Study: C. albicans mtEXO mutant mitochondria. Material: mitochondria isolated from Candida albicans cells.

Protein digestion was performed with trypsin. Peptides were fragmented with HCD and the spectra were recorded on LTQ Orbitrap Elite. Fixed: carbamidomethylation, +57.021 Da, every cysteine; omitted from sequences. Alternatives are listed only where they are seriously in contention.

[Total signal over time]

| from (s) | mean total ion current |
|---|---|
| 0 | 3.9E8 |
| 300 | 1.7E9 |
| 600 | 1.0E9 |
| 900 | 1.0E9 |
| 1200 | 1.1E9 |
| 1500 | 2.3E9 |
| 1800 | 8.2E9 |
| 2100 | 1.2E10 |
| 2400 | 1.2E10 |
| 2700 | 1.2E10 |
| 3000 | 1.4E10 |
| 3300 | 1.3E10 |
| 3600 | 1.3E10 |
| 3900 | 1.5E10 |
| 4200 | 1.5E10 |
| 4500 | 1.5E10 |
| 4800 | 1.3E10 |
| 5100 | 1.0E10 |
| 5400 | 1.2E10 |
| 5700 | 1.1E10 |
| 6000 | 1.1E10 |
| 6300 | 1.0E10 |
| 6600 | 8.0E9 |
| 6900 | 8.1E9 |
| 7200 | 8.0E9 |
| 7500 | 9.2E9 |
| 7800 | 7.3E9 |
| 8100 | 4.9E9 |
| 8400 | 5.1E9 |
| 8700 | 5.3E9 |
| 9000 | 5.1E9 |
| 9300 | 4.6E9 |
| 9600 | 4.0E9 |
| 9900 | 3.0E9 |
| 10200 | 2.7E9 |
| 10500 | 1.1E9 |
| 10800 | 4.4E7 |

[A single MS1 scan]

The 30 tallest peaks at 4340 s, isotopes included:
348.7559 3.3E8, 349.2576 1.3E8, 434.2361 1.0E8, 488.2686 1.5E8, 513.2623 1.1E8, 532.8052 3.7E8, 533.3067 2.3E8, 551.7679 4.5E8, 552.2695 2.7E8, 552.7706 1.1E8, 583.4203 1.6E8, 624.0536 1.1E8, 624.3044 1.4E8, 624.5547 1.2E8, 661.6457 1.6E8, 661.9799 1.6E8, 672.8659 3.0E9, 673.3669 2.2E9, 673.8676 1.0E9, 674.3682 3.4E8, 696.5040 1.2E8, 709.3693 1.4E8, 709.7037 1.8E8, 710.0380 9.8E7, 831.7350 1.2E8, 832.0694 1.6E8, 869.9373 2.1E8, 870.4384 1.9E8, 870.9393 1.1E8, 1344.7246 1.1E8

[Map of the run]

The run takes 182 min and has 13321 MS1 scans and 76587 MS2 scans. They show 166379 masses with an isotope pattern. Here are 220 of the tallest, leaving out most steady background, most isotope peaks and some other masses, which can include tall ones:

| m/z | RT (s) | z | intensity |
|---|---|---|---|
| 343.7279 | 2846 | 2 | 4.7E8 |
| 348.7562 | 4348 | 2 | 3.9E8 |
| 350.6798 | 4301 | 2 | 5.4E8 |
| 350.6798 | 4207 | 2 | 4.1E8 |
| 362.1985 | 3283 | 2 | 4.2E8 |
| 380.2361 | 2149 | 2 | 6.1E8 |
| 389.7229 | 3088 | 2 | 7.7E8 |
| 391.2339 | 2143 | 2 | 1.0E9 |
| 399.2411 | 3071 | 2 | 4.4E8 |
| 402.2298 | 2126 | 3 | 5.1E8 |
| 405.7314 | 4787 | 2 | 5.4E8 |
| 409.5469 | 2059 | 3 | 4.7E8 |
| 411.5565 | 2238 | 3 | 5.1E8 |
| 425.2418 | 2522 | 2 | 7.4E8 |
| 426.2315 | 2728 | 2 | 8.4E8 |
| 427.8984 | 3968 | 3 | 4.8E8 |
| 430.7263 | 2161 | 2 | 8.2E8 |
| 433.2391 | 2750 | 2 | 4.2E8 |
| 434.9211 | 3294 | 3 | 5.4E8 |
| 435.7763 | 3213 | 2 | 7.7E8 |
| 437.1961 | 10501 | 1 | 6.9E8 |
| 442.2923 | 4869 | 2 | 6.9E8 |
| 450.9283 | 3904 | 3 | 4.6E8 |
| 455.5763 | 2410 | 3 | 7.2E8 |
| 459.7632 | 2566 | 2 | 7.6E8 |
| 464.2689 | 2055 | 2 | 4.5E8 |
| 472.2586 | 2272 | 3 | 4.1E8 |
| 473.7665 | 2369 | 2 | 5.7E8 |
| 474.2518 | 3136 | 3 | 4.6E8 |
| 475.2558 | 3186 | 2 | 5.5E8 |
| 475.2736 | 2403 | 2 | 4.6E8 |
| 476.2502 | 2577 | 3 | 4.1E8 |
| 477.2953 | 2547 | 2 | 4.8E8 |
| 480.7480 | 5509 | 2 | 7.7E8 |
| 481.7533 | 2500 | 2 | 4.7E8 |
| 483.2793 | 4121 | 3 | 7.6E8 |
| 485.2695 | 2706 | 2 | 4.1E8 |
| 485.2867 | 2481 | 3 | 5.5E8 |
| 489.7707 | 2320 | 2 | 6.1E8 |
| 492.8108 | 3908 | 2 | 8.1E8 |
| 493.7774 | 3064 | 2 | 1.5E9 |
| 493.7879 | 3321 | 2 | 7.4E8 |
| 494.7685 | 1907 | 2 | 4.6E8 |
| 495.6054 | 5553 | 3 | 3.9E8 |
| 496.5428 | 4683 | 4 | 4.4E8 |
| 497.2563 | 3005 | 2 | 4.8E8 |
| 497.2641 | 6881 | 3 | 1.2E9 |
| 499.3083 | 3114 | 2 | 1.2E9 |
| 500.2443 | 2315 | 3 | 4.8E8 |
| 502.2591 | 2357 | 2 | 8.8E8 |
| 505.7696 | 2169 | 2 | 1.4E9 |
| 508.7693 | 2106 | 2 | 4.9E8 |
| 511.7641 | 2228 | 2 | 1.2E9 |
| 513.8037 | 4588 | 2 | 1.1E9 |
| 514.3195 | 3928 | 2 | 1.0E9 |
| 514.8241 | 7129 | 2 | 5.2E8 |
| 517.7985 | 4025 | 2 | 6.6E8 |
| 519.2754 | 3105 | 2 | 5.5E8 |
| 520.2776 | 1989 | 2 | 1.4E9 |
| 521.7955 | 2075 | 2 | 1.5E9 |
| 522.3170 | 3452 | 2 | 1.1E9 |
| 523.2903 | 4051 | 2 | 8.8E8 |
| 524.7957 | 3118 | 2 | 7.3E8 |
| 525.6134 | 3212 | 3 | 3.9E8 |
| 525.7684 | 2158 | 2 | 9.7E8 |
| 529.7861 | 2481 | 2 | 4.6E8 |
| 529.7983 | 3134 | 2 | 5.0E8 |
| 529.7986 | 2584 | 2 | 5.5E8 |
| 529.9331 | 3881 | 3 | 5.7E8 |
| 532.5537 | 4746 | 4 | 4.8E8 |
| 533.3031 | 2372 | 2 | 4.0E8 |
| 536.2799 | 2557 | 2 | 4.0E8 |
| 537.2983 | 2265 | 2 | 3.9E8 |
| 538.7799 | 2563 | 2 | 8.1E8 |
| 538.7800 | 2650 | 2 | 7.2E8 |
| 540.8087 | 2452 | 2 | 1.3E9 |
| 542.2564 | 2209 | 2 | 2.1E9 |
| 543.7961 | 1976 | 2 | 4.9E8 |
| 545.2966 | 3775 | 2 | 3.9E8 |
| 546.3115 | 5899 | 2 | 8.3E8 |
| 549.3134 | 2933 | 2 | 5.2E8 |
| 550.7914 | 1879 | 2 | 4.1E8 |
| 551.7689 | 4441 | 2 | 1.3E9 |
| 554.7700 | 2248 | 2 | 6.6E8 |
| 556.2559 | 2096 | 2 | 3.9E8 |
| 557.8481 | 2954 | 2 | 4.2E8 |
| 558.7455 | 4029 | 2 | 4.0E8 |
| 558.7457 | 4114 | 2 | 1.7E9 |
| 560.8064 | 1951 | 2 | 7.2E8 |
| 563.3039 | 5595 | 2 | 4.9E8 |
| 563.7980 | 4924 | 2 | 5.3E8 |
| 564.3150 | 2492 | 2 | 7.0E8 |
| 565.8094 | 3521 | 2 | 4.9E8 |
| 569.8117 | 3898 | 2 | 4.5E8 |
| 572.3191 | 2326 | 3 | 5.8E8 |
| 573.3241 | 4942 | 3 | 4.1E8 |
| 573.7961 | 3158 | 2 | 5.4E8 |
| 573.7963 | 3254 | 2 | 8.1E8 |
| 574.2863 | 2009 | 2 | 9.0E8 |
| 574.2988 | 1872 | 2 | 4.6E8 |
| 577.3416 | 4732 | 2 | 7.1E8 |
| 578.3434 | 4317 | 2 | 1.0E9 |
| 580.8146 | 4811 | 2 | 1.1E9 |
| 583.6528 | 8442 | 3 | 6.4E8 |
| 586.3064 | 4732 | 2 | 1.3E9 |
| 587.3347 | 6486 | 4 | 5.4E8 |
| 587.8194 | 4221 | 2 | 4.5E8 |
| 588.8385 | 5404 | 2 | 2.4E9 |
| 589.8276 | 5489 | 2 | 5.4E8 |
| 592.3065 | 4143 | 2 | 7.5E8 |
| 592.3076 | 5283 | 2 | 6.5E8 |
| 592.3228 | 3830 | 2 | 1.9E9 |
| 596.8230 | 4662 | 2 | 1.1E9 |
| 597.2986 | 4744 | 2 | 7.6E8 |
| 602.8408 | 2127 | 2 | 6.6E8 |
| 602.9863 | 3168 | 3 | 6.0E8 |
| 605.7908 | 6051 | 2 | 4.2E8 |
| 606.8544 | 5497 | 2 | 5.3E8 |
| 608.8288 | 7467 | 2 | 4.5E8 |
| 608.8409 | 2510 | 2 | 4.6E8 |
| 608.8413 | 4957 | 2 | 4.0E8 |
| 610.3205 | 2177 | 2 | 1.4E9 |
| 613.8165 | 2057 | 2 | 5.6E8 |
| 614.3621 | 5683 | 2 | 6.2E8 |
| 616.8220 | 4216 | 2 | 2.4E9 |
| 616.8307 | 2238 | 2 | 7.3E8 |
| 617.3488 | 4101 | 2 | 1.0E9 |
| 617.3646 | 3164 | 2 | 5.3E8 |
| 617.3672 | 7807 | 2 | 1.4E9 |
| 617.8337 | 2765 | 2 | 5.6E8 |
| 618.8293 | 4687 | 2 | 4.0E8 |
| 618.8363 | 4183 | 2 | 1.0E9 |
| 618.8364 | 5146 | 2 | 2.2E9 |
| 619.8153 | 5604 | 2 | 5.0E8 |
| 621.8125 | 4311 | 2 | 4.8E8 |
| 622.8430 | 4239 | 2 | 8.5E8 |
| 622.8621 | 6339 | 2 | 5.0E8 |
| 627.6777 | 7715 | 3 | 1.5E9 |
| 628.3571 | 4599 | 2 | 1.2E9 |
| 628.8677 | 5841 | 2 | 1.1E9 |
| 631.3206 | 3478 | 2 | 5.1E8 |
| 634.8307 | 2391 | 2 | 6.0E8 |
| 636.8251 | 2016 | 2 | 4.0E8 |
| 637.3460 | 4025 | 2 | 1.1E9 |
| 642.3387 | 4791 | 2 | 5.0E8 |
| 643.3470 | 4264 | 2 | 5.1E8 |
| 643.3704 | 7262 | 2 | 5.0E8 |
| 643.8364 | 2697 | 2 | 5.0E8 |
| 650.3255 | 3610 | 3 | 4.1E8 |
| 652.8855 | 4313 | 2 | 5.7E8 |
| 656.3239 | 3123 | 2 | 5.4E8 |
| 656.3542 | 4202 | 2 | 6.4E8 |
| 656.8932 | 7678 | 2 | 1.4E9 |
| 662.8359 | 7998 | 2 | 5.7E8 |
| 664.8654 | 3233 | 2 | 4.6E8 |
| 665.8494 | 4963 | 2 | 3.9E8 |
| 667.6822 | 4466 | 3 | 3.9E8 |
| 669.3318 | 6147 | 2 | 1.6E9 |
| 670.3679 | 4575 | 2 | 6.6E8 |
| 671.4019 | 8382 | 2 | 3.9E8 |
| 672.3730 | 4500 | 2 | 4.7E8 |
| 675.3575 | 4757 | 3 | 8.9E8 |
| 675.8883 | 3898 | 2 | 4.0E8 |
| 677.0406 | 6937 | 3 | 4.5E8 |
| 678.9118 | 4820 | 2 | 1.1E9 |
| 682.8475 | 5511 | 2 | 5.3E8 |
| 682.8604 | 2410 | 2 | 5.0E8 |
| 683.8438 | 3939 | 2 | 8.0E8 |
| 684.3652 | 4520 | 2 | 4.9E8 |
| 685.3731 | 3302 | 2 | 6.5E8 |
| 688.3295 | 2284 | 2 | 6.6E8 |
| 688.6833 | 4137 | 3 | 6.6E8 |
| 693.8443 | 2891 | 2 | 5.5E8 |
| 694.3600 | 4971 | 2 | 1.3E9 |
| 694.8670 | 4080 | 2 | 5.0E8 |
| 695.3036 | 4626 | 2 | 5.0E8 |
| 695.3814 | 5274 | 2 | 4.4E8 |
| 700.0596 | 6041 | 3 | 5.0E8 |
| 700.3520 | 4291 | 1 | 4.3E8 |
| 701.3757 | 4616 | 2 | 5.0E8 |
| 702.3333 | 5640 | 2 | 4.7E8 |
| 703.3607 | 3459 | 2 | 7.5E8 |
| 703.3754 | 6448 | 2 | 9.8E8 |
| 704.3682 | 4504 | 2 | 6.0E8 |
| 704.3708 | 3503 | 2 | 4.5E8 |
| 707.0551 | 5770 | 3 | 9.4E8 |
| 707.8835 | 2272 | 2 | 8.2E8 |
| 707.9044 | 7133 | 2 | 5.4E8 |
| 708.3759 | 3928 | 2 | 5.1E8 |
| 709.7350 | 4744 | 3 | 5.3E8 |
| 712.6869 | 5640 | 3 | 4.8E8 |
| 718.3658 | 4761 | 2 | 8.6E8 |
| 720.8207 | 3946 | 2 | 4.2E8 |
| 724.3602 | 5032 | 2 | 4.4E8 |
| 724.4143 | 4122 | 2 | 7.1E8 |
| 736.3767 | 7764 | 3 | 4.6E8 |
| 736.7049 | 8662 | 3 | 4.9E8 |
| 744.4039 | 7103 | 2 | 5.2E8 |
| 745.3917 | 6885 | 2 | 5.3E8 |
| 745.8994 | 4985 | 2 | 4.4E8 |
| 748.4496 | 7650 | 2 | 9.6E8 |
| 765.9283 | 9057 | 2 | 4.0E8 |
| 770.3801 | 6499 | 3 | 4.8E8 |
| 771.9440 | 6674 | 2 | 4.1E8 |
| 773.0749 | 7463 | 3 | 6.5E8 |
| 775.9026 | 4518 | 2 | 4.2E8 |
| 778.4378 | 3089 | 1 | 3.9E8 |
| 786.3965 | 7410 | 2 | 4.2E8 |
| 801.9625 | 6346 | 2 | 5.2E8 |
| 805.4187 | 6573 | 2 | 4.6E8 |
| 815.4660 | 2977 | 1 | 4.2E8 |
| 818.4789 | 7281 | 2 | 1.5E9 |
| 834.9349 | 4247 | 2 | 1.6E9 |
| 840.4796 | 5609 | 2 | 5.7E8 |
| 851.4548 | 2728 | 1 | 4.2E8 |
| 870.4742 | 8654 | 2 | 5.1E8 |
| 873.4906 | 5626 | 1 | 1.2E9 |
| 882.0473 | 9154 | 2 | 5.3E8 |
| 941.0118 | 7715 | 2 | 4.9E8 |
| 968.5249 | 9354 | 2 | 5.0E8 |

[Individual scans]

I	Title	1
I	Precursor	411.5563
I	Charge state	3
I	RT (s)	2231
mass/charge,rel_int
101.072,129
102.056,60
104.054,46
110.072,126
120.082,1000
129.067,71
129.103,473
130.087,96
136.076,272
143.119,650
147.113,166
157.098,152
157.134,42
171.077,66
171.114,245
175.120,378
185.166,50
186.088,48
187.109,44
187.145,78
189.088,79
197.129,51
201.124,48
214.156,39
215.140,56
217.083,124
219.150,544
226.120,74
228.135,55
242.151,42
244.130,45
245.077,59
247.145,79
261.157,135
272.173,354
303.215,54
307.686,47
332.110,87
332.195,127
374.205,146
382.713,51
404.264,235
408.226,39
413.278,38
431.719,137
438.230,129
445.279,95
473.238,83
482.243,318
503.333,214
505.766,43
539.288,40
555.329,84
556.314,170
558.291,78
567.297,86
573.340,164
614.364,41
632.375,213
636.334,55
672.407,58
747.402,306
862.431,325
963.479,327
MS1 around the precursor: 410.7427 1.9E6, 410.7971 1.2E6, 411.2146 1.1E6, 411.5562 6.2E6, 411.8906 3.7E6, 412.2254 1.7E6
Identified fragments:
- Imm-E, 102.056
- a2, 129.103
- b2, 157.098
- y1, 175.120
- y2, 303.215
- y5-H2O^2, 307.686
- internal TDD, 332.110
- y6^2, 374.205
- y3, 404.264
- y7^2, 431.719
- y8-H2O^2, 473.238
- y8^2, 482.243
- y4, 503.333
- y10-H2O^2, 558.291
- y10^2, 567.297
- y5-H2O, 614.364
- y5, 632.375
- y6, 747.402
- y7, 862.431
- y8, 963.479
Possible peptides:
1) VGLTDDEVTKR (99%)

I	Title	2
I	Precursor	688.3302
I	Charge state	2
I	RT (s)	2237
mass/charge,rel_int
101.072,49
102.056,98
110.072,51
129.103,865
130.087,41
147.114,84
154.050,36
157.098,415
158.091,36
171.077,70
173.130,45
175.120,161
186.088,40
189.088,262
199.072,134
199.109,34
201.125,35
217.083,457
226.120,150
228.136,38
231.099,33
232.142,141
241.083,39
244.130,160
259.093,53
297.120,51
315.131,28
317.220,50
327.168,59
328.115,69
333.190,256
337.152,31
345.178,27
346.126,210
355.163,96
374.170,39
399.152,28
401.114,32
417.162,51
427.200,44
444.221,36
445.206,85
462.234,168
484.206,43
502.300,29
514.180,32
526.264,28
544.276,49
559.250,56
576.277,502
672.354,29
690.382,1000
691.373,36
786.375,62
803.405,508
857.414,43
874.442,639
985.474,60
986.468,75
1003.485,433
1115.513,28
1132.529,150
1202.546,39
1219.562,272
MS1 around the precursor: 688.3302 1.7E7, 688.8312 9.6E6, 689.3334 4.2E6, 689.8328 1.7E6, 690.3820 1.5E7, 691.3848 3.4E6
Identified fragments:
- Imm-E, 102.056
- a2, 129.103
- b2, 157.098
- y1-NH3, 158.091
- y1, 175.120
- internal AN, 186.088
- internal SE-CO, 189.088
- internal SE-H2O, 199.072
- internal SE, 217.083
- b3-H2O, 226.120
- internal NL, 228.136
- internal ET, 231.099
- y2, 232.142
- internal EE-H2O, 241.083
- b3, 244.130
- internal EE, 259.093
- internal EAN-H2O, 297.120
- internal EAN, 315.131
- internal SEE-H2O, 328.115
- y3, 333.190
- internal SEE, 346.126
- b4-H2O, 355.163
- internal SEEA, 417.162
- y4-H2O, 444.221
- y4-NH3, 445.206
- y4, 462.234
- b5-H2O, 484.206
- y5-NH3, 559.250
- y5, 576.277
- y7-NH3, 786.375
- y7, 803.405
- y8-NH3, 857.414
- y8, 874.442
- y9-H2O, 985.474
- y9-NH3, 986.468
- y9, 1003.485
- y10, 1132.529
- y11-NH3, 1202.546
- y11, 1219.562
Possible peptides:
1) GVSEEANLNETGR (99%)

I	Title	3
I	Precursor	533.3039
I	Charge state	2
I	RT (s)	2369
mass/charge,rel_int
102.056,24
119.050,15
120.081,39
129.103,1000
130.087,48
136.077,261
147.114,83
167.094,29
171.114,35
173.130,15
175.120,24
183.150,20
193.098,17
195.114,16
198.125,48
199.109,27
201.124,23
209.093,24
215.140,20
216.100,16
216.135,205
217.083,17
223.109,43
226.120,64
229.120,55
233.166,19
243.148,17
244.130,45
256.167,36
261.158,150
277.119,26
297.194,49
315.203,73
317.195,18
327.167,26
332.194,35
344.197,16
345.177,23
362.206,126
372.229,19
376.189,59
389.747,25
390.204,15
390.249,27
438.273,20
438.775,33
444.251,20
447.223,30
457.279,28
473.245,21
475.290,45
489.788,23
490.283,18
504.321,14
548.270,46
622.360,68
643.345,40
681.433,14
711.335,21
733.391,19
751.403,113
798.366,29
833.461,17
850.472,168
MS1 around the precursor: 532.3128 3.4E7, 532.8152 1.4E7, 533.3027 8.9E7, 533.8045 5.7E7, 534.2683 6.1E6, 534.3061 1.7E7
Identified fragments:
- Imm-E, 102.056
- Imm-F, 120.081
- y1-H2O, 129.103
- y1-NH3, 130.087
- y1, 147.114
- b2-H2O, 198.125
- b2-NH3, 199.109
- b2, 216.135
- y2-H2O, 243.148
- y2-NH3, 244.130
- y2, 261.158
- b3-H2O, 297.194
- b3, 315.203
- y3-H2O, 344.197
- y3-NH3, 345.177
- y3, 362.206
- internal VEF, 376.189
- internal EFL, 390.204
- b4, 444.251
- y4-H2O, 457.279
- y4, 475.290
- y8^2, 489.788
- y5, 622.360
- y6-H2O, 733.391
- y6, 751.403
- y7, 850.472
Possible peptides:
1) SKVEFLTNK (99%)

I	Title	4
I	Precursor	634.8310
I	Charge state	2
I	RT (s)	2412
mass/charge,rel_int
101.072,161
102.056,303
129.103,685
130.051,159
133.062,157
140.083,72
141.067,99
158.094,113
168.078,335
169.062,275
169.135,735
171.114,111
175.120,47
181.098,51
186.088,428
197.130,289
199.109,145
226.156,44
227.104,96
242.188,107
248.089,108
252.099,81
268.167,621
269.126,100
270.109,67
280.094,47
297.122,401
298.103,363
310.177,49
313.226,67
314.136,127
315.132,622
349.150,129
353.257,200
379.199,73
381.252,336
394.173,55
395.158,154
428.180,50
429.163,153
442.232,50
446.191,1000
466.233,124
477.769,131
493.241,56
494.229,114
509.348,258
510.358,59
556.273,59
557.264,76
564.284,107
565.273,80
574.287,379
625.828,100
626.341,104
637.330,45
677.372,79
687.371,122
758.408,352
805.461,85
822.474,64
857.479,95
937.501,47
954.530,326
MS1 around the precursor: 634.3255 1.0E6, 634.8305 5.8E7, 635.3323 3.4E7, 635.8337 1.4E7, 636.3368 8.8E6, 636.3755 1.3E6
Identified fragments:
- a1, 101.072
- Imm-E, 102.056
- y1, 133.062
- a2, 158.094
- b2-H2O, 168.078
- b2-NH3, 169.062
- internal PV-CO, 169.135
- internal VA, 171.114
- internal PT-H2O, 181.098
- b2, 186.088
- internal PV, 197.130
- internal PT, 199.109
- internal KP, 226.156
- internal EP, 227.104
- internal LK, 242.188
- y2, 248.089
- internal PVA, 268.167
- b3-H2O, 297.122
- b3-NH3, 298.103
- internal ALK, 313.226
- internal PTD, 314.136
- b3, 315.132
- internal PVAL, 381.252
- b4-H2O, 394.173
- b4-NH3, 395.158
- y4-H2O, 428.180
- y4-NH3, 429.163
- internal KPTD, 442.232
- y4, 446.191
- y9^2, 477.769
- b5-H2O, 493.241
- b5-NH3, 494.229
- internal PVALK, 509.348
- y5-H2O, 556.273
- y5-NH3, 557.264
- b6-H2O, 564.284
- y5, 574.287
- precursor-H2O^2, 625.828
- b7-H2O, 677.372
- y6, 687.371
- y7, 758.408
- b8-H2O, 805.461
- y8, 857.479
- y9-NH3, 937.501
- y9, 954.530
Possible peptides:
1) QGEPVALKPTDN (99%)

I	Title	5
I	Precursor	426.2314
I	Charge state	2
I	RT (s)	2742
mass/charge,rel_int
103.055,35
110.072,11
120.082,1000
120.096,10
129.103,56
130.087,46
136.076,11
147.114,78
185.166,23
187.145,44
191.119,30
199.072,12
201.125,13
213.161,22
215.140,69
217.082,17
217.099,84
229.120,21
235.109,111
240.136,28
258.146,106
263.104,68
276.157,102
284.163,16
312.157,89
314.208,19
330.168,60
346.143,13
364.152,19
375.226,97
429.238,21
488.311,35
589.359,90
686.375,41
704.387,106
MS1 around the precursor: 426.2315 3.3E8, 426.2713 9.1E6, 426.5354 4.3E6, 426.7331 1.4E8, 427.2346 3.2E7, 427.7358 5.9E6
Identified fragments:
- Imm-F, 120.082
- y1-H2O, 129.103
- y1-NH3, 130.087
- y1, 147.114
- internal LV-CO, 185.166
- internal TL-CO, 187.145
- internal DT-H2O, 199.072
- internal VE-CO, 201.125
- internal LV, 213.161
- internal TL, 215.140
- internal DT, 217.082
- internal VE, 229.120
- a2, 235.109
- y2-H2O, 258.146
- b2, 263.104
- y2, 276.157
- internal DTL-H2O, 312.157
- internal TLV, 314.208
- internal DTL, 330.168
- b3-H2O, 346.143
- b3, 364.152
- y3, 375.226
- internal DTLV, 429.238
- y4, 488.311
- y5, 589.359
- y6-H2O, 686.375
- y6, 704.387
Possible peptides:
1) FDTLVEK (99%)

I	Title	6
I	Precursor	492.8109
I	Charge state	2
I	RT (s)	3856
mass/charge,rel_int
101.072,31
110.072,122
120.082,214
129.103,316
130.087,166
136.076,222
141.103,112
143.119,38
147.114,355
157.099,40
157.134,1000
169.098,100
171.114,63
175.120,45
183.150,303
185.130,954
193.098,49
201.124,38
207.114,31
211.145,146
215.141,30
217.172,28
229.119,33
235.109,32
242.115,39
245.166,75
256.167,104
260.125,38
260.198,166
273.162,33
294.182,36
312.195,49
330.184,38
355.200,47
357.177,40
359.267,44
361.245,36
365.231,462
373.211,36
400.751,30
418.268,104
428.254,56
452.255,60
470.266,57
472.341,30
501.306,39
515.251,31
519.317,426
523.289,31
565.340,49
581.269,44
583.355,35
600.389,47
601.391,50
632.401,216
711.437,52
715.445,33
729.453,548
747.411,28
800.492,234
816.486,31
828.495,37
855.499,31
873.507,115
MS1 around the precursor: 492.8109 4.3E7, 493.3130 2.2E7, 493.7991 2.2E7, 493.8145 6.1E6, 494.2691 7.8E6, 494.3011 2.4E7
Identified fragments:
- y1-H2O, 129.103
- y1-NH3, 130.087
- internal AP-CO, 141.103
- y1, 147.114
- a2, 157.134
- internal AP, 169.098
- internal PI-CO, 183.150
- b2, 185.130
- internal PI, 211.145
- internal IT, 215.141
- internal TGT-H2O, 242.115
- b3, 256.167
- internal TGT, 260.125
- y2, 260.198
- internal PIT-H2O, 294.182
- internal PIT, 312.195
- y3, 361.245
- y7^2, 365.231
- internal ITGT, 373.211
- y8^2, 400.751
- y4, 418.268
- internal PITGT, 470.266
- y5-H2O, 501.306
- y5, 519.317
- y6, 632.401
- y7-H2O, 711.437
- y7, 729.453
- y8, 800.492
Possible peptides:
1) ALAPITGTLK (99%)
Apparently also in the isolation window: LGTNELVIK, 2+, precursor 493.80. Ions: b2 171.114, y3 359.267, b5 515.251, y7 816.486, y8 873.507

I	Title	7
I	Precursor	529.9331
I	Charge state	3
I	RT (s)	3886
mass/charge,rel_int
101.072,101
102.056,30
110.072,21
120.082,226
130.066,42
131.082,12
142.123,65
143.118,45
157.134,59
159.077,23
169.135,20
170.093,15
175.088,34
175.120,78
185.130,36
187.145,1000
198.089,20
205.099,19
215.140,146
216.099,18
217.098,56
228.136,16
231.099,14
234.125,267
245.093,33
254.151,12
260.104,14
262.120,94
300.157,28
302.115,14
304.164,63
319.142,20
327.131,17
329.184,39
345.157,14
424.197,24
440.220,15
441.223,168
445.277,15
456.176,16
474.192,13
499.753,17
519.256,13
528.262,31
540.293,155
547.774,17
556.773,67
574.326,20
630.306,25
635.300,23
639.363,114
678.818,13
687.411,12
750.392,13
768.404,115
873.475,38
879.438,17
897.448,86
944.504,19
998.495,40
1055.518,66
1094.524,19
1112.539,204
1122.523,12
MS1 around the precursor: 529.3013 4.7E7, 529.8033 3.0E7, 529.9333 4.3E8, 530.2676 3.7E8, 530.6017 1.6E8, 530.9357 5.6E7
Identified fragments:
- Imm-E, 102.056
- Imm-H, 110.072
- Imm-F, 120.082
- internal GT-CO, 131.082
- internal GT, 159.077
- y1, 175.120
- a2, 187.145
- internal GGT-H2O, 198.089
- internal FG, 205.099
- b2, 215.140
- internal GGT, 216.099
- internal IN, 228.136
- internal TE, 231.099
- internal NF-CO, 234.125
- internal NF, 262.120
- y2, 304.164
- internal NFG, 319.142
- b3, 329.184
- y3-NH3, 424.197
- y7-H2O^2, 440.220
- y3, 441.223
- y8^2, 499.753
- y9-H2O^2, 519.256
- y9^2, 528.262
- y4, 540.293
- y10-H2O^2, 547.774
- y10^2, 556.773
- y11^2, 630.306
- y5, 639.363
- y12-NH3^2, 678.818
- y6-H2O, 750.392
- y6, 768.404
- y7-H2O, 879.438
- y7, 897.448
- y8, 998.495
- y9, 1055.518
- y10-H2O, 1094.524
- y10, 1112.539
Possible peptides:
1) TINFGGTEEVVHER (99%)
Apparently also in the isolation window: LADAIEANLK, 2+, precursor 529.30. Ions: b2 185.130, b3 300.157, y4 445.277, y5 574.326, y6 687.411, y8 873.475, y9 944.504

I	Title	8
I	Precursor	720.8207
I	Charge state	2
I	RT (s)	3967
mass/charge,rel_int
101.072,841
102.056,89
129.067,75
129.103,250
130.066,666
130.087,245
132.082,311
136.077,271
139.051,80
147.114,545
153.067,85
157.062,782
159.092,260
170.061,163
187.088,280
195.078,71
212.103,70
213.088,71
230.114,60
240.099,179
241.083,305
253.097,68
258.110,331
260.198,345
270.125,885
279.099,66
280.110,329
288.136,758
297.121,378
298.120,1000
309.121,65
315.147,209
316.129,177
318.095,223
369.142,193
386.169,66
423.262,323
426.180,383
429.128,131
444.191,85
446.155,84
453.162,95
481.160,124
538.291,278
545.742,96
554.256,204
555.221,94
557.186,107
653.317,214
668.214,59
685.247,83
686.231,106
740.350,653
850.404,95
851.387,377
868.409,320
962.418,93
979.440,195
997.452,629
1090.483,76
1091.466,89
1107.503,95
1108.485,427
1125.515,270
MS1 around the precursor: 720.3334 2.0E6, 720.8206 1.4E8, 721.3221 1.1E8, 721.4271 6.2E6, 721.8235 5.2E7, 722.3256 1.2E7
Identified fragments:
- Imm-Q, 101.072
- a1, 102.056
- y1-H2O, 129.103
- y1-NH3, 130.087
- Imm-Y, 136.077
- y1, 147.114
- Imm-W, 159.092
- internal QE-CO, 230.114
- internal QE-H2O, 240.099
- internal QE, 258.110
- y2, 260.198
- internal DY, 279.099
- a2, 288.136
- b2-H2O, 298.120
- internal WQ, 315.147
- b2, 316.129
- internal SDD, 318.095
- internal QEQ, 386.169
- y3, 423.262
- b3-H2O, 426.180
- b3, 444.191
- internal QSDD, 446.155
- internal SDDY, 481.160
- y4, 538.291
- y9-H2O^2, 554.256
- b4-H2O, 555.221
- y5, 653.317
- y6, 740.350
- y7-H2O, 850.404
- y7-NH3, 851.387
- y7, 868.409
- y8-H2O, 979.440
- y8, 997.452
- y9-H2O, 1107.503
- y9-NH3, 1108.485
- y9, 1125.515
Possible peptides:
1) EWQEQSDDYLK (99%)

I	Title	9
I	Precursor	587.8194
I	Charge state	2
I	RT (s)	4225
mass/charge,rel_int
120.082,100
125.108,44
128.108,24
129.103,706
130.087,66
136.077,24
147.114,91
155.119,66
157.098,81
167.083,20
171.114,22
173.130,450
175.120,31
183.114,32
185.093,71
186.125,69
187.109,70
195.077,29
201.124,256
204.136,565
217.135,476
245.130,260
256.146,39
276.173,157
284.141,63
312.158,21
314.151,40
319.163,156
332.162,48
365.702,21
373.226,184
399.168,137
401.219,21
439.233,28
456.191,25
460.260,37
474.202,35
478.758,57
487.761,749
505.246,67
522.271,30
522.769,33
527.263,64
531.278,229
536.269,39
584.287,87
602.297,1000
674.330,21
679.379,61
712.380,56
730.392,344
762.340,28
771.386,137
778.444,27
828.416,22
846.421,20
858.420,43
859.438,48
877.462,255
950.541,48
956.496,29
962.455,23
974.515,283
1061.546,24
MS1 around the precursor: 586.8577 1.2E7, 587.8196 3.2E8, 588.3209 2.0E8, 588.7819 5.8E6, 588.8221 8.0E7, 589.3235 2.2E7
Identified fragments:
- Imm-F, 120.082
- y1-H2O, 129.103
- y1-NH3, 130.087
- y1, 147.114
- internal SP-CO, 157.098
- internal SP-H2O, 167.083
- a2, 173.130
- b2-H2O, 183.114
- internal SP, 185.093
- y2-H2O, 186.125
- y2-NH3, 187.109
- b2, 201.124
- y2, 204.136
- internal PF-CO, 217.135
- internal PF, 245.130
- internal PW-CO, 256.146
- internal FK, 276.173
- internal PW, 284.141
- internal SPF-H2O, 314.151
- y3, 319.163
- internal SPF, 332.162
- y6^2, 365.702
- internal PFK, 373.226
- internal PWD, 399.168
- y7^2, 439.233
- internal PWDG, 456.191
- internal SPFK, 460.260
- y8-H2O^2, 478.758
- y8^2, 487.761
- y4, 505.246
- y9-H2O^2, 522.271
- y9-NH3^2, 522.769
- internal KPWD, 527.263
- y9^2, 531.278
- y5-H2O, 584.287
- y5, 602.297
- y6-H2O, 712.380
- y6, 730.392
- internal PFKPWD, 771.386
- y7, 877.462
- y8-H2O, 956.496
- y8, 974.515
- y9, 1061.546
Possible peptides:
1) LSPFKPWDGK (99%)

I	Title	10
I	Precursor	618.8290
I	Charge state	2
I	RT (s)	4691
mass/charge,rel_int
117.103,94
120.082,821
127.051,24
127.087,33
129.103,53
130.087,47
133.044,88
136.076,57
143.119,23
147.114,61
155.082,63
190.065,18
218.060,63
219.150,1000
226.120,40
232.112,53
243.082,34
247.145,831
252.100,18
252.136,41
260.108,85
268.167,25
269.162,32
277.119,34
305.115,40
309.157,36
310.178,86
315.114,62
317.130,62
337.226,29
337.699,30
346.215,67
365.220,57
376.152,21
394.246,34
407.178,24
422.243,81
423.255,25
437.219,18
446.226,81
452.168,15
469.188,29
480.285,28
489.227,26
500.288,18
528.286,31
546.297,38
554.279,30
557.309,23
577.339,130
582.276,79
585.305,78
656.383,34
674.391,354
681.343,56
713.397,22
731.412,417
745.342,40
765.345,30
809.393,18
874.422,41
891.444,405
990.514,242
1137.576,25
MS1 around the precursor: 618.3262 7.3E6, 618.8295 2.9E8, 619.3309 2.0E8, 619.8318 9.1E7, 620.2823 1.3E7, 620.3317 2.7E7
Identified fragments:
- Imm-F, 120.082
- internal GP-CO, 127.087
- y1-H2O, 129.103
- y1-NH3, 130.087
- Imm-C(cam), 133.044
- Imm-Y, 136.076
- y1, 147.114
- internal GP, 155.082
- internal CG-CO, 190.065
- internal CG, 218.060
- a2, 219.150
- internal VC-CO, 232.112
- b2, 247.145
- internal GPP, 252.136
- internal VC, 260.108
- internal PGL, 268.167
- internal GPPG, 309.157
- y2, 310.178
- internal CGP, 315.114
- internal VCG, 317.130
- y6^2, 337.699
- b3, 346.215
- internal PPGL, 365.220
- internal FVC, 407.178
- y8^2, 446.226
- y4, 480.285
- internal PPGLY, 528.286
- y5, 577.339
- y6, 674.391
- y7, 731.412
- y8-NH3, 874.422
- y8, 891.444
- y9, 990.514
- y10, 1137.576
Possible peptides:
1) VFVCGPPGLYK (99%)

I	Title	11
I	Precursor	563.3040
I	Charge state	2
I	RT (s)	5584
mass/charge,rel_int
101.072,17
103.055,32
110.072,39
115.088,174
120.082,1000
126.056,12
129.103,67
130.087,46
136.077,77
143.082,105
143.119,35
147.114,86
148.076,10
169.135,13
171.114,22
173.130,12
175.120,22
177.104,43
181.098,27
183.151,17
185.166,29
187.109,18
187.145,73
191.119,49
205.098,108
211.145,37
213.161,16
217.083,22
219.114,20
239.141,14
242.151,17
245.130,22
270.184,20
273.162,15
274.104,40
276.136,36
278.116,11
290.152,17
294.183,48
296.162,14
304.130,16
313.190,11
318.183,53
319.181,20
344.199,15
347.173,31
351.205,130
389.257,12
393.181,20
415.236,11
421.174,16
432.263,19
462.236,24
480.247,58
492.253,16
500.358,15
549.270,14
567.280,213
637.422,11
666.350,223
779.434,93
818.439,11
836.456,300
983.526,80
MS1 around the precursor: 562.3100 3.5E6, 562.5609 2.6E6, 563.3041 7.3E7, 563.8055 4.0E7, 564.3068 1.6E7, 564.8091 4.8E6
Identified fragments:
- a2, 115.088
- Imm-F, 120.082
- y1-H2O, 129.103
- y1-NH3, 130.087
- b2, 143.082
- internal GL-CO, 143.119
- y1, 147.114
- internal GL, 171.114
- internal FG-CO, 177.104
- internal LV-CO, 185.166
- internal VS, 187.109
- internal AF-CO, 191.119
- internal FG, 205.098
- internal LV, 213.161
- internal SE, 217.083
- internal AF, 219.114
- internal GLV, 270.184
- internal SEG, 274.104
- internal AFG, 276.136
- b3, 290.152
- y2, 294.183
- internal FGL, 318.183
- a4, 319.181
- b4, 347.173
- y3, 351.205
- internal SEGF, 421.174
- y4-H2O, 462.236
- y4, 480.247
- y5-H2O, 549.270
- y5, 567.280
- y6, 666.350
- y7, 779.434
- y8-H2O, 818.439
- y8, 836.456
- y9, 983.526
Possible peptides:
1) AAFGLVSEGFK (99%)

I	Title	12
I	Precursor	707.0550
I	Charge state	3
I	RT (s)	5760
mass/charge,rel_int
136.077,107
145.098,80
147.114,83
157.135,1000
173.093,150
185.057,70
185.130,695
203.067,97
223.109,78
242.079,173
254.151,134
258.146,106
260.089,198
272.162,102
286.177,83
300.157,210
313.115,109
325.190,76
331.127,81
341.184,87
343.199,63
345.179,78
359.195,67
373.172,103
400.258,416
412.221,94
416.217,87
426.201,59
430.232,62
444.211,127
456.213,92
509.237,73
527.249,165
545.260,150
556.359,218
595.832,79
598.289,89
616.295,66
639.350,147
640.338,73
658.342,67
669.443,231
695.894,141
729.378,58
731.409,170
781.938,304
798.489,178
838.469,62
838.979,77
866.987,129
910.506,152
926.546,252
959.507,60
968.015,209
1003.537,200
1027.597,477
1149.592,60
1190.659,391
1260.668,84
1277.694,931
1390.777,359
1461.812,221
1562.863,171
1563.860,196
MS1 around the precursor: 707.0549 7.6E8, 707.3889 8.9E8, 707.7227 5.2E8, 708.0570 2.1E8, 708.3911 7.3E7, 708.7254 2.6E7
Identified fragments:
- Imm-Y, 136.077
- internal TA-CO, 145.098
- y1, 147.114
- a2, 157.135
- internal TA, 173.093
- internal DS-H2O, 185.057
- b2, 185.130
- internal DS, 203.067
- internal DSG-H2O, 242.079
- internal PGV, 254.151
- internal SGL, 258.146
- internal DSG, 260.089
- a3, 272.162
- y3-NH3, 286.177
- b3, 300.157
- internal ADSG, 331.127
- internal GLTA, 343.199
- internal SGLT, 359.195
- internal DSGL, 373.172
- y4, 400.258
- a5, 416.217
- b5-H2O, 426.201
- b5, 444.211
- y5, 556.359
- y10^2, 595.832
- y11^2, 639.350
- b7-H2O, 640.338
- b7, 658.342
- y6, 669.443
- y12^2, 695.894
- b8, 729.378
- y13^2, 731.409
- y14^2, 781.938
- y7, 798.489
- y15^2, 838.469
- y16^2, 866.987
- y17^2, 910.506
- y8, 926.546
- y18-NH3^2, 959.507
- y18^2, 968.015
- y19^2, 1003.537
- y9, 1027.597
- y10, 1190.659
- y11-NH3, 1260.668
- y11, 1277.694
- y12, 1390.777
- y13, 1461.812
- y14, 1562.863
- y14 isotope, 1563.860
Possible peptides:
1) IADSGLTALSYTQELRPGVK (99%)

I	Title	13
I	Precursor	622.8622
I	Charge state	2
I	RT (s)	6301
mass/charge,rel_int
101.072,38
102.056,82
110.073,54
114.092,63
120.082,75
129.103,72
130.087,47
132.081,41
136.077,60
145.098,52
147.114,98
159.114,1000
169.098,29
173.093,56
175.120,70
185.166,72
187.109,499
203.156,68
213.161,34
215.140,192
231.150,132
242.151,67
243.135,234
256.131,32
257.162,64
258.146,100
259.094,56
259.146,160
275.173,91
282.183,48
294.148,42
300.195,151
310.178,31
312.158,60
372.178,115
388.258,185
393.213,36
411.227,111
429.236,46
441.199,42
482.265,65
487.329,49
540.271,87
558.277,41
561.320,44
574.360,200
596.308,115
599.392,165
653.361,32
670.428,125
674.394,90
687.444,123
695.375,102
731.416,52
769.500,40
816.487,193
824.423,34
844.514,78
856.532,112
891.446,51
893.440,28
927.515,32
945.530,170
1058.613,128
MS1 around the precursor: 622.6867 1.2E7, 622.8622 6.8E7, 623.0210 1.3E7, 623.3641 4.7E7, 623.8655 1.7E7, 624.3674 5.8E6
Identified fragments:
- Imm-Q, 101.072
- Imm-E, 102.056
- y1-H2O, 129.103
- y1-NH3, 130.087
- y1, 147.114
- a2, 159.114
- b2-H2O, 169.098
- internal VL-CO, 185.166
- b2, 187.109
- internal VL, 213.161
- internal LE-CO, 215.140
- internal LQ, 242.151
- internal LE, 243.135
- y2-H2O, 257.162
- y2-NH3, 258.146
- internal EE, 259.094
- y2, 275.173
- b3-H2O, 282.183
- b3, 300.195
- internal LEE, 372.178
- y3, 388.258
- b4-H2O, 411.227
- b4, 429.236
- y4, 487.329
- b5-H2O, 540.271
- b5, 558.277
- y5, 574.360
- y6, 687.444
- y7, 816.487
- y8-H2O, 927.515
- y8, 945.530
- y9, 1058.613
Possible peptides:
1) SVLEEISVLQK (99%)

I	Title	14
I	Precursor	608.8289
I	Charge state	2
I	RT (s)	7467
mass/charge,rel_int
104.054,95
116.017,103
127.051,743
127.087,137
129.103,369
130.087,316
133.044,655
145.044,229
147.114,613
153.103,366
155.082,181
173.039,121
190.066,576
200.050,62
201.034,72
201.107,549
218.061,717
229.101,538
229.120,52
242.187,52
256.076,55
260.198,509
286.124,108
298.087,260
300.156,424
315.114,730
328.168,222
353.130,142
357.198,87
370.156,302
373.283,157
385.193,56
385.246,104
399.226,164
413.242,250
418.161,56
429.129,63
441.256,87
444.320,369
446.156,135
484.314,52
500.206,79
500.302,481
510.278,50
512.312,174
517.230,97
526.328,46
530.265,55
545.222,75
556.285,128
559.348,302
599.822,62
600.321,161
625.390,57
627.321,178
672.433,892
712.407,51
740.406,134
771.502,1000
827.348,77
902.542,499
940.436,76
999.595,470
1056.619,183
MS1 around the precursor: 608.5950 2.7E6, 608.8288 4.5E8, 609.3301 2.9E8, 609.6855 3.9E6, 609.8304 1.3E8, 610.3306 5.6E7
Identified fragments:
- Imm-M, 104.054
- internal GP-CO, 127.087
- y1-H2O, 129.103
- y1-NH3, 130.087
- a1, 133.044
- y1, 147.114
- internal GP, 155.082
- a2, 190.066
- b2-H2O, 200.050
- internal PM-CO, 201.107
- b2, 218.061
- internal PM, 229.101
- internal LD, 229.120
- y2-H2O, 242.187
- y2, 260.198
- internal GPM, 286.124
- internal LDA, 300.156
- b3, 315.114
- internal PMV, 328.168
- y3, 373.283
- internal GPMV, 385.193
- internal VLDA, 399.226
- internal LDAL, 413.242
- a4, 418.161
- internal PMVL, 441.256
- y4, 444.320
- b4, 446.156
- y9^2, 500.302
- a5, 517.230
- b5, 545.222
- internal PMVLD, 556.285
- y5, 559.348
- precursor-H2O^2, 599.822
- precursor-NH3^2, 600.321
- internal PMVLDA, 627.321
- y6, 672.433
- y7, 771.502
- y8, 902.542
- y9, 999.595
- y10, 1056.619
Possible peptides:
1) CGPMVLDALLK (99%)

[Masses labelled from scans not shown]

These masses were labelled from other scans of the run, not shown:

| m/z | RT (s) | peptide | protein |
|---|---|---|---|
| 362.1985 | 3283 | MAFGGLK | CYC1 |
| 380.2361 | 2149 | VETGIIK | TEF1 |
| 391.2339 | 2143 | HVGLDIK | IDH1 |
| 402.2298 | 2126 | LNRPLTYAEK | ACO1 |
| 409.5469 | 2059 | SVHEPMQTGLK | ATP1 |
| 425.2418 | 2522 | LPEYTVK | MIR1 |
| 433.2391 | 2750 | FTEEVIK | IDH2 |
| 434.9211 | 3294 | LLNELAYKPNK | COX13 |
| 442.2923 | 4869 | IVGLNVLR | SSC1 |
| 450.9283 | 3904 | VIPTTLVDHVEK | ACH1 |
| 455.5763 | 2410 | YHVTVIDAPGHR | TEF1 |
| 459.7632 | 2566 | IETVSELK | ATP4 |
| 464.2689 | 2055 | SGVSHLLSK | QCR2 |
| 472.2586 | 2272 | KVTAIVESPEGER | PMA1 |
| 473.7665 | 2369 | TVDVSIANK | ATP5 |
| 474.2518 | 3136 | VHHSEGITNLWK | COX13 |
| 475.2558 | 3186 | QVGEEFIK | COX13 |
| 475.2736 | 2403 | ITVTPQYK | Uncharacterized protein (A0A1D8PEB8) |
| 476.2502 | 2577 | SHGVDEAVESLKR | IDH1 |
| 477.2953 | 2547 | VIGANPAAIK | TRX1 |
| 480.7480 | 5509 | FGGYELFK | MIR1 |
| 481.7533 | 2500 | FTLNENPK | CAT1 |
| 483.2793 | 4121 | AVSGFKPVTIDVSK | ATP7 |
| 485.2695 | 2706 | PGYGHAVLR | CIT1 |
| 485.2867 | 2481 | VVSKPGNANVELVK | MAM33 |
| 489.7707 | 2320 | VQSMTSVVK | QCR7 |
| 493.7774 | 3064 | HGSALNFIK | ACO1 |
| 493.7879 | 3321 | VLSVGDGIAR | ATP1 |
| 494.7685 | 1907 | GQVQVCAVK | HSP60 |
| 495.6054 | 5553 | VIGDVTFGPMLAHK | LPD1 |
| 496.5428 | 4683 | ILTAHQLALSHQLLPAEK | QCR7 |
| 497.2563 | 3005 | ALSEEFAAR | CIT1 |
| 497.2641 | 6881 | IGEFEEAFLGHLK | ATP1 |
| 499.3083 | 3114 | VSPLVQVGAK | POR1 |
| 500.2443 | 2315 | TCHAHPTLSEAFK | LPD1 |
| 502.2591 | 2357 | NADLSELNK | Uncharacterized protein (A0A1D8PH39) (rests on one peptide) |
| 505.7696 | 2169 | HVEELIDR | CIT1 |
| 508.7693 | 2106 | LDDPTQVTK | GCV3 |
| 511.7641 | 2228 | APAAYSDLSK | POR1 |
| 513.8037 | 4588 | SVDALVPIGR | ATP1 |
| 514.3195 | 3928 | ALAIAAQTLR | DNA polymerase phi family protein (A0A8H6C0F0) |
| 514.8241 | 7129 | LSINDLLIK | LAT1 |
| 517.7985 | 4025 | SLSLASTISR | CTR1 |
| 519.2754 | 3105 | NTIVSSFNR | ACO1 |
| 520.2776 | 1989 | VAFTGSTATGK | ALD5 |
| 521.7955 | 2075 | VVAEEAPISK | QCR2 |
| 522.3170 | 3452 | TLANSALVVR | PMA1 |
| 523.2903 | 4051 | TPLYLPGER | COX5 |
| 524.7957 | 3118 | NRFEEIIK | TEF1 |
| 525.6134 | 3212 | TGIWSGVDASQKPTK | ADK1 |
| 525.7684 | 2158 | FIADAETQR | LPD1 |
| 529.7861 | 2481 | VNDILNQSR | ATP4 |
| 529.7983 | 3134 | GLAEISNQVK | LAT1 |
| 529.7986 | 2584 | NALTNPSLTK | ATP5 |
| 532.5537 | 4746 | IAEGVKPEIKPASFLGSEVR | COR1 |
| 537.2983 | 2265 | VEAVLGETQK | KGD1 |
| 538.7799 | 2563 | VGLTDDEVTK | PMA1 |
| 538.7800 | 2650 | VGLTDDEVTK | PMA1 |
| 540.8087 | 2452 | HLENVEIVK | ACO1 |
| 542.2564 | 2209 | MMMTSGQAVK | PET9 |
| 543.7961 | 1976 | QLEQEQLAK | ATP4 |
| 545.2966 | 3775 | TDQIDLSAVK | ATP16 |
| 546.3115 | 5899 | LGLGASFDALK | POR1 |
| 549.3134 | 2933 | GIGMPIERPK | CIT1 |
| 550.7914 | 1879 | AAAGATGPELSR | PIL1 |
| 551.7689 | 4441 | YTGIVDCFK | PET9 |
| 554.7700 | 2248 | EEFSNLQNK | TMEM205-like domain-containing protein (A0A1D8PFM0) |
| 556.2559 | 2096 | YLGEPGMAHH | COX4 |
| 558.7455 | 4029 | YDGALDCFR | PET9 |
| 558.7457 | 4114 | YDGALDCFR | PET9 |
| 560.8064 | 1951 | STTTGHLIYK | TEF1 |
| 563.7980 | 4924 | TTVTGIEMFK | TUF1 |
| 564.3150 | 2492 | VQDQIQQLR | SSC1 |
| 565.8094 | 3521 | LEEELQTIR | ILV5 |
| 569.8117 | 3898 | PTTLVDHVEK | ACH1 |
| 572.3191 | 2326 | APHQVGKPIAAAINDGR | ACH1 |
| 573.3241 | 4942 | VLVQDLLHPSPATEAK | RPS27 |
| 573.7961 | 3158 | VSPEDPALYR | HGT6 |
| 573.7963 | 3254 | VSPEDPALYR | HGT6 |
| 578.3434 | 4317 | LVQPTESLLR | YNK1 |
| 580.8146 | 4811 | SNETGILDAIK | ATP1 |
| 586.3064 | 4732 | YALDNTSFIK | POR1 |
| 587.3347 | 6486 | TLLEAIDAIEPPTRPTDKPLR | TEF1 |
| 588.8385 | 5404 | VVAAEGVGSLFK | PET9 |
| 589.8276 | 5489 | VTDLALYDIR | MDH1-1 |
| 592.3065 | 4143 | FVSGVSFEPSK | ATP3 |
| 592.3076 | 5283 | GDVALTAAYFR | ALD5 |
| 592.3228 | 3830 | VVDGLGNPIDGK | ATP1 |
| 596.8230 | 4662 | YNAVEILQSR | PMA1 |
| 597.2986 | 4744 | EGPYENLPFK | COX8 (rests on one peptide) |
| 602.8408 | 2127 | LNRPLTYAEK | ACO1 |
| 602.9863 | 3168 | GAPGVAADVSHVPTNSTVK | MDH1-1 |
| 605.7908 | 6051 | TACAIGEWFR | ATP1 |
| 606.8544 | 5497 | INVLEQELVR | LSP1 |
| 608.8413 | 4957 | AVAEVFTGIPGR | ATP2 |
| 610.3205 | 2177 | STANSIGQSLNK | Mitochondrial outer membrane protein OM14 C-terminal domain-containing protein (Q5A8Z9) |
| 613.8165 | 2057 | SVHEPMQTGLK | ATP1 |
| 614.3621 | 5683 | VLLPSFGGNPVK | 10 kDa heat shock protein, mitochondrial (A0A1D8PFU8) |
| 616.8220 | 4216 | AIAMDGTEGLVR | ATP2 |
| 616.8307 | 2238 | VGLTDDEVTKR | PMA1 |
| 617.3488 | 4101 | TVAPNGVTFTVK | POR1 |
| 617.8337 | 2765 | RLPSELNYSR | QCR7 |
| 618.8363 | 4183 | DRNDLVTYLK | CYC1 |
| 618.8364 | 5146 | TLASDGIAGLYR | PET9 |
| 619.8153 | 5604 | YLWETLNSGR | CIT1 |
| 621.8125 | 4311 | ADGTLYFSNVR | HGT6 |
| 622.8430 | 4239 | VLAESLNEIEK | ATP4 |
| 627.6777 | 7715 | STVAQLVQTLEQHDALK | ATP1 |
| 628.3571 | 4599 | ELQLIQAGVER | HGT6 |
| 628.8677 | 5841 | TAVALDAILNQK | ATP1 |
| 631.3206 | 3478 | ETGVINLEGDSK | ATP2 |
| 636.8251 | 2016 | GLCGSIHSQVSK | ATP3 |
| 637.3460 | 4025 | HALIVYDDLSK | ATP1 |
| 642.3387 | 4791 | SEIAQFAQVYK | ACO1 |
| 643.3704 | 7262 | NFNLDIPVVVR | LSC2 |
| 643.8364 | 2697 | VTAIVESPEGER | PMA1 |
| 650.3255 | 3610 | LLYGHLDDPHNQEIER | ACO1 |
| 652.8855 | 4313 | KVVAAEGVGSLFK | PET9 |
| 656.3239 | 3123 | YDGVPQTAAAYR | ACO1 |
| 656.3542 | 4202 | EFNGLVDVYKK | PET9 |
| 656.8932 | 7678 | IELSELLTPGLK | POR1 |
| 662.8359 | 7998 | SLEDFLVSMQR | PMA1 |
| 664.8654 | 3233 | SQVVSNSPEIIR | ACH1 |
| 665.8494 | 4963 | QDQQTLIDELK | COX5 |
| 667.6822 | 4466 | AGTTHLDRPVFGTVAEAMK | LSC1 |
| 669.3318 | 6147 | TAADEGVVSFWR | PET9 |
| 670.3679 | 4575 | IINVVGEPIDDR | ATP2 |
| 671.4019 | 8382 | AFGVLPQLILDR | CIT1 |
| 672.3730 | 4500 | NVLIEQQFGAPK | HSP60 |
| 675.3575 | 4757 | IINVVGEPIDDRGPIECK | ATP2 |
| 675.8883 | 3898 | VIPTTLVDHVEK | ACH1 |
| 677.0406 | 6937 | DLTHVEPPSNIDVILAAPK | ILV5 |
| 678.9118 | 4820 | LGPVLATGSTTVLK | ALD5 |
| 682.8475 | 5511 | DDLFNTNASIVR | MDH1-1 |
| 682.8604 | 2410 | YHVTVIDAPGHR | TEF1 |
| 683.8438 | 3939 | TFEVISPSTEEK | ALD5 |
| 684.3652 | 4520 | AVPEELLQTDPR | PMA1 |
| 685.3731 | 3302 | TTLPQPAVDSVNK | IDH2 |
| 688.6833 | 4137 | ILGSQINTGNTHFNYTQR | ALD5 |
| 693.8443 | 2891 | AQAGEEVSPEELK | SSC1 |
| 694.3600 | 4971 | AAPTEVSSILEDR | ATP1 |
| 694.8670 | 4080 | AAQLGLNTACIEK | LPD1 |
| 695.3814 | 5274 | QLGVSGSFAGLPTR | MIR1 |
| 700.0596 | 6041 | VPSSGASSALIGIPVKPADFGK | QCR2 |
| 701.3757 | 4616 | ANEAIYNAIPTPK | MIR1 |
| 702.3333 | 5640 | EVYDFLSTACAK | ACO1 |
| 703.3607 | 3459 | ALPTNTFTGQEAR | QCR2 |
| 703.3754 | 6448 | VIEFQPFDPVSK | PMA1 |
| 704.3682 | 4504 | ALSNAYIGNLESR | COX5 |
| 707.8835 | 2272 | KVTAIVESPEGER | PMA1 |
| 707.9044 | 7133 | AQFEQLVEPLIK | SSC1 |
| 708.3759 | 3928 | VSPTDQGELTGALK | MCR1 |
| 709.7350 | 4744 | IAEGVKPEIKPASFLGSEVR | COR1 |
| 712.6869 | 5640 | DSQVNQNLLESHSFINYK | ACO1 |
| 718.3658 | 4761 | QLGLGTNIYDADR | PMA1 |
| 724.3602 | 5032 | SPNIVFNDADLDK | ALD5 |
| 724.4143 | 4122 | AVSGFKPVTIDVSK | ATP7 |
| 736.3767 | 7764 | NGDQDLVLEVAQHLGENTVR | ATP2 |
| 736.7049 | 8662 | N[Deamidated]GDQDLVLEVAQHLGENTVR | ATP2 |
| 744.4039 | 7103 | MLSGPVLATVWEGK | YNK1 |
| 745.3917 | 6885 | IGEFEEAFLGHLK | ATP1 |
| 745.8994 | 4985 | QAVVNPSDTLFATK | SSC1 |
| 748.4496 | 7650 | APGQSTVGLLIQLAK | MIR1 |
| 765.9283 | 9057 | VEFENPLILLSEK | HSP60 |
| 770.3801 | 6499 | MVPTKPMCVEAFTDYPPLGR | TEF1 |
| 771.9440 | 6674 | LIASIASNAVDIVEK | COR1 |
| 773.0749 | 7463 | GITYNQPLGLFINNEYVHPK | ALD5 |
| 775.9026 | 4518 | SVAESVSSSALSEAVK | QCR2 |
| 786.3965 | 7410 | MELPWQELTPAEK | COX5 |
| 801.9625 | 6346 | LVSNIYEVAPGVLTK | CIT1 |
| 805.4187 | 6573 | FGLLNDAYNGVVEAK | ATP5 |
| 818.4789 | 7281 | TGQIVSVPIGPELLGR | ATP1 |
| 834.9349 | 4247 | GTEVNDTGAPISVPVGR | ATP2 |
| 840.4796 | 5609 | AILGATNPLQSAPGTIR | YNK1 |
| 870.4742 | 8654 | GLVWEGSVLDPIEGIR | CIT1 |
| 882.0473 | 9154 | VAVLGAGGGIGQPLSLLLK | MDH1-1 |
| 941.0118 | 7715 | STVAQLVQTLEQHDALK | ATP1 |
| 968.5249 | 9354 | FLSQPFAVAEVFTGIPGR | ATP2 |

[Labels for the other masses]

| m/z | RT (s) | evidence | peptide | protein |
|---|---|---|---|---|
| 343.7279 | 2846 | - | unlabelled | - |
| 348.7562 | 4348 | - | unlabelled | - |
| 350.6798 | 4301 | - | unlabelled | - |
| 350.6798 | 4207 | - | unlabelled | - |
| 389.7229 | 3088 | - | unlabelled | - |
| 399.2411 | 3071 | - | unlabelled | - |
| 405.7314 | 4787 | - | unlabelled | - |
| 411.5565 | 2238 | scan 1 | VGLTDDEVTKR | PMA1 |
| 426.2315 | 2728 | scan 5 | FDTLVEK | TEF1 |
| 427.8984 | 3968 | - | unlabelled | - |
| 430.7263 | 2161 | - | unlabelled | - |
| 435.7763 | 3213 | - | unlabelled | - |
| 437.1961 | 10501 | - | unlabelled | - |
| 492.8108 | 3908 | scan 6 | ALAPITGTLK | COX9 |
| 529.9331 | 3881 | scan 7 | TINFGGTEEVVHER | ILV5 |
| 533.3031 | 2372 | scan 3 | SKVEFLTNK | TIF1 |
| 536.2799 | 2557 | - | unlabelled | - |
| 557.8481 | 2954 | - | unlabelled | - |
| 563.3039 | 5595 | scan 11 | AAFGLVSEGFK | SDH12 |
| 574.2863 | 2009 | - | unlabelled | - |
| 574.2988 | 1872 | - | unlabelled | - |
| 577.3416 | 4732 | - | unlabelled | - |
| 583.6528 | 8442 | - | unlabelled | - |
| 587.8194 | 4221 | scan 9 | LSPFKPWDGK | ACO1 |
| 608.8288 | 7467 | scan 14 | CGPMVLDALLK | SDH2 |
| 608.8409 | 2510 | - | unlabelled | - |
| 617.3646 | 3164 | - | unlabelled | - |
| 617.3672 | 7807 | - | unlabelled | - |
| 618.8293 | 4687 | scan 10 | VFVCGPPGLYK | MCR1 |
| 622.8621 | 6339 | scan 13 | SVLEEISVLQK | ATP7 |
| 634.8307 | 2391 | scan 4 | QGEPVALKPTDN | DNA polymerase phi family protein (A0A8H6C0F0) |
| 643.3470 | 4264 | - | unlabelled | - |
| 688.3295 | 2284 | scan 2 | GVSEEANLNETGR | ATP1 |
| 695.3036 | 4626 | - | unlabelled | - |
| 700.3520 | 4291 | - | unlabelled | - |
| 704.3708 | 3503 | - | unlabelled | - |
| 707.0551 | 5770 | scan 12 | IADSGLTALSYTQELRPGVK | POR1 |
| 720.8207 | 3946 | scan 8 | EWQEQSDDYLK | COX5 |
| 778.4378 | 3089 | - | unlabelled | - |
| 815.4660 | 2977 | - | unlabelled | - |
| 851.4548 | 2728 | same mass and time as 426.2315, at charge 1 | FDTLVEK | TEF1 |
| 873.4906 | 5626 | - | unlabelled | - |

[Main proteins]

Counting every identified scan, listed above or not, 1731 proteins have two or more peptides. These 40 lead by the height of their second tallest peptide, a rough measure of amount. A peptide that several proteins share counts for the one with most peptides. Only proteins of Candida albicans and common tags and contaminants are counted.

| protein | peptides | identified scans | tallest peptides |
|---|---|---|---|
| ADP/ATP translocase (PET9, Q5A516) | 42 | 290 | 3.0E9 2.4E9 2.2E9 |
| ATP synthase subunit beta (ATP2, A0A1D8PKZ9) | 58 | 556 | 2.4E9 1.6E9 1.2E9 |
| ATP synthase subunit alpha (ATP1, A0A1D8PDC4) | 60 | 684 | 1.9E9 1.5E9 1.5E9 |
| Aconitate hydratase, mitochondrial (ACO1, P82611) | 53 | 335 | 1.5E9 1.3E9 7.2E8 |
| Mitochondrial outer membrane protein porin (POR1, P83781) | 37 | 296 | 1.4E9 1.3E9 1.2E9 |
| Elongation factor 1-alpha 1 (TEF1, P0CY35) | 45 | 406 | 1.4E9 1.2E9 8.4E8 |
| Plasma membrane ATPase 1 (PMA1, P28877) | 62 | 558 | 1.9E9 1.1E9 1.1E9 |
| Aldehyde dehydrogenase (NAD(P)(+)) (ALD5, A0A1D8PGT5) | 49 | 409 | 1.4E9 1.1E9 8.0E8 |
| Mitochondrial thiamine pyrophosphate carrier 1 (MIR1, Q5AP79) | 32 | 198 | 1.1E9 9.6E8 7.7E8 |
| Hexose transporter (HGT6, Q5AD47) | 23 | 75 | 1.2E9 8.1E8 4.8E8 |
| ATP synthase subunit 4 (ATP4, Q59ZE0) | 25 | 82 | 8.5E8 7.6E8 4.9E8 |
| Cytochrome b-c1 complex subunit 2, mitochondrial (QCR2, P83782) | 29 | 215 | 1.5E9 7.5E8 5.0E8 |
| Heat shock protein SSC1, mitochondrial (SSC1, P83784) | 62 | 462 | 7.0E8 6.9E8 5.5E8 |
| Cytochrome c (CYC1, P53698) | 12 | 62 | 1.0E9 6.1E8 4.2E8 |
| Cytochrome c oxidase subunit Va (COX5, Q5APK5) | 11 | 67 | 8.8E8 6.0E8 4.2E8 |
| DNA polymerase phi family protein (FOB64_001872, A0A8H6C0F0) | 6 | 13 | 1.0E9 6.0E8 1.4E8 |
| Nucleoside diphosphate kinase (YNK1, Q5AG68) | 15 | 58 | 1.0E9 5.7E8 5.3E8 |
| Cytochrome b-c1 complex subunit 7, mitochondrial (QCR7, Q5ABS1) | 17 | 64 | 6.1E8 5.6E8 4.4E8 |
| ATP synthase subunit 5, mitochondrial (ATP5, Q5A7P7) | 18 | 109 | 5.7E8 5.5E8 4.6E8 |
| Malate dehydrogenase (MDH1-1, Q5AMP4) | 27 | 161 | 6.0E8 5.4E8 5.3E8 |
| Cytochrome c oxidase subunit (COX13, Q5ALV9) | 16 | 65 | 5.5E8 5.4E8 4.6E8 |
| Citrate synthase (CIT1, A0A1D8PSH3) | 39 | 192 | 1.4E9 5.2E8 5.2E8 |
| Lipid-binding protein (PIL1, A0A1D8PDD1) | 21 | 107 | 6.9E8 5.1E8 4.6E8 |
| Dihydrolipoyl dehydrogenase (LPD1, Q59RQ6) | 36 | 218 | 9.7E8 5.0E8 4.8E8 |
| Acetyltransferase component of pyruvate dehydrogenase complex (LAT1, Q5AGX8) | 17 | 95 | 5.2E8 5.0E8 2.9E8 |
| ATP synthase subunit d, mitochondrial (ATP7, Q59PV8) | 12 | 59 | 7.6E8 5.0E8 2.7E8 |
| Ketol-acid reductoisomerase, mitochondrial (ILV5, A0A1D8PPG7) | 29 | 178 | 5.7E8 4.9E8 4.5E8 |
| Heat shock protein 60, mitochondrial (HSP60, O74261) | 47 | 247 | 4.7E8 4.6E8 4.0E8 |
| Acetyl-CoA hydrolase (ACH1, P83773) | 41 | 171 | 5.8E8 4.6E8 4.6E8 |
| Isocitrate dehydrogenase [NAD] subunit 2, mitochondrial (IDH2, A0A1D8PGS5) | 36 | 187 | 6.5E8 4.2E8 3.9E8 |
| Cytochrome b-c1 complex reductase subunit, mitochondrial (COR1, A0A1D8PP59) | 40 | 352 | 5.3E8 4.1E8 2.4E8 |
| Isocitrate dehydrogenase [NAD] subunit 1, mitochondrial (IDH1, A0A1D8PEM5) | 25 | 157 | 1.0E9 4.1E8 3.5E8 |
| ATP synthase subunit gamma (ATP3, A0A1D8PRY3) | 27 | 161 | 7.5E8 4.0E8 1.9E8 |
| NADH-cytochrome b5 reductase 2 (MCR1, Q59M70) | 21 | 61 | 5.1E8 4.0E8 2.9E8 |
| Succinate--CoA ligase [ADP-forming] subunit alpha, mitochondrial (LSC1, Q5A8X6) | 17 | 116 | 3.9E8 3.8E8 2.7E8 |
| Cytochrome c oxidase subunit 2 (COX2, Q9B8D8) | 19 | 110 | 6.4E8 3.8E8 3.5E8 |
| Succinate--CoA ligase [ADP-forming] subunit beta, mitochondrial (LSC2, A0A1D8PTB5) | 35 | 180 | 5.0E8 3.6E8 3.4E8 |
| Peroxisomal catalase (CAT1, O13289) | 40 | 170 | 4.7E8 3.6E8 3.6E8 |
| Elongation factor Tu (TUF1, Q5ABC3) | 36 | 150 | 5.3E8 3.6E8 3.6E8 |
| 37 kDa cell surface protein (CSP37, P53707) | 31 | 125 | 3.8E8 3.6E8 2.8E8 |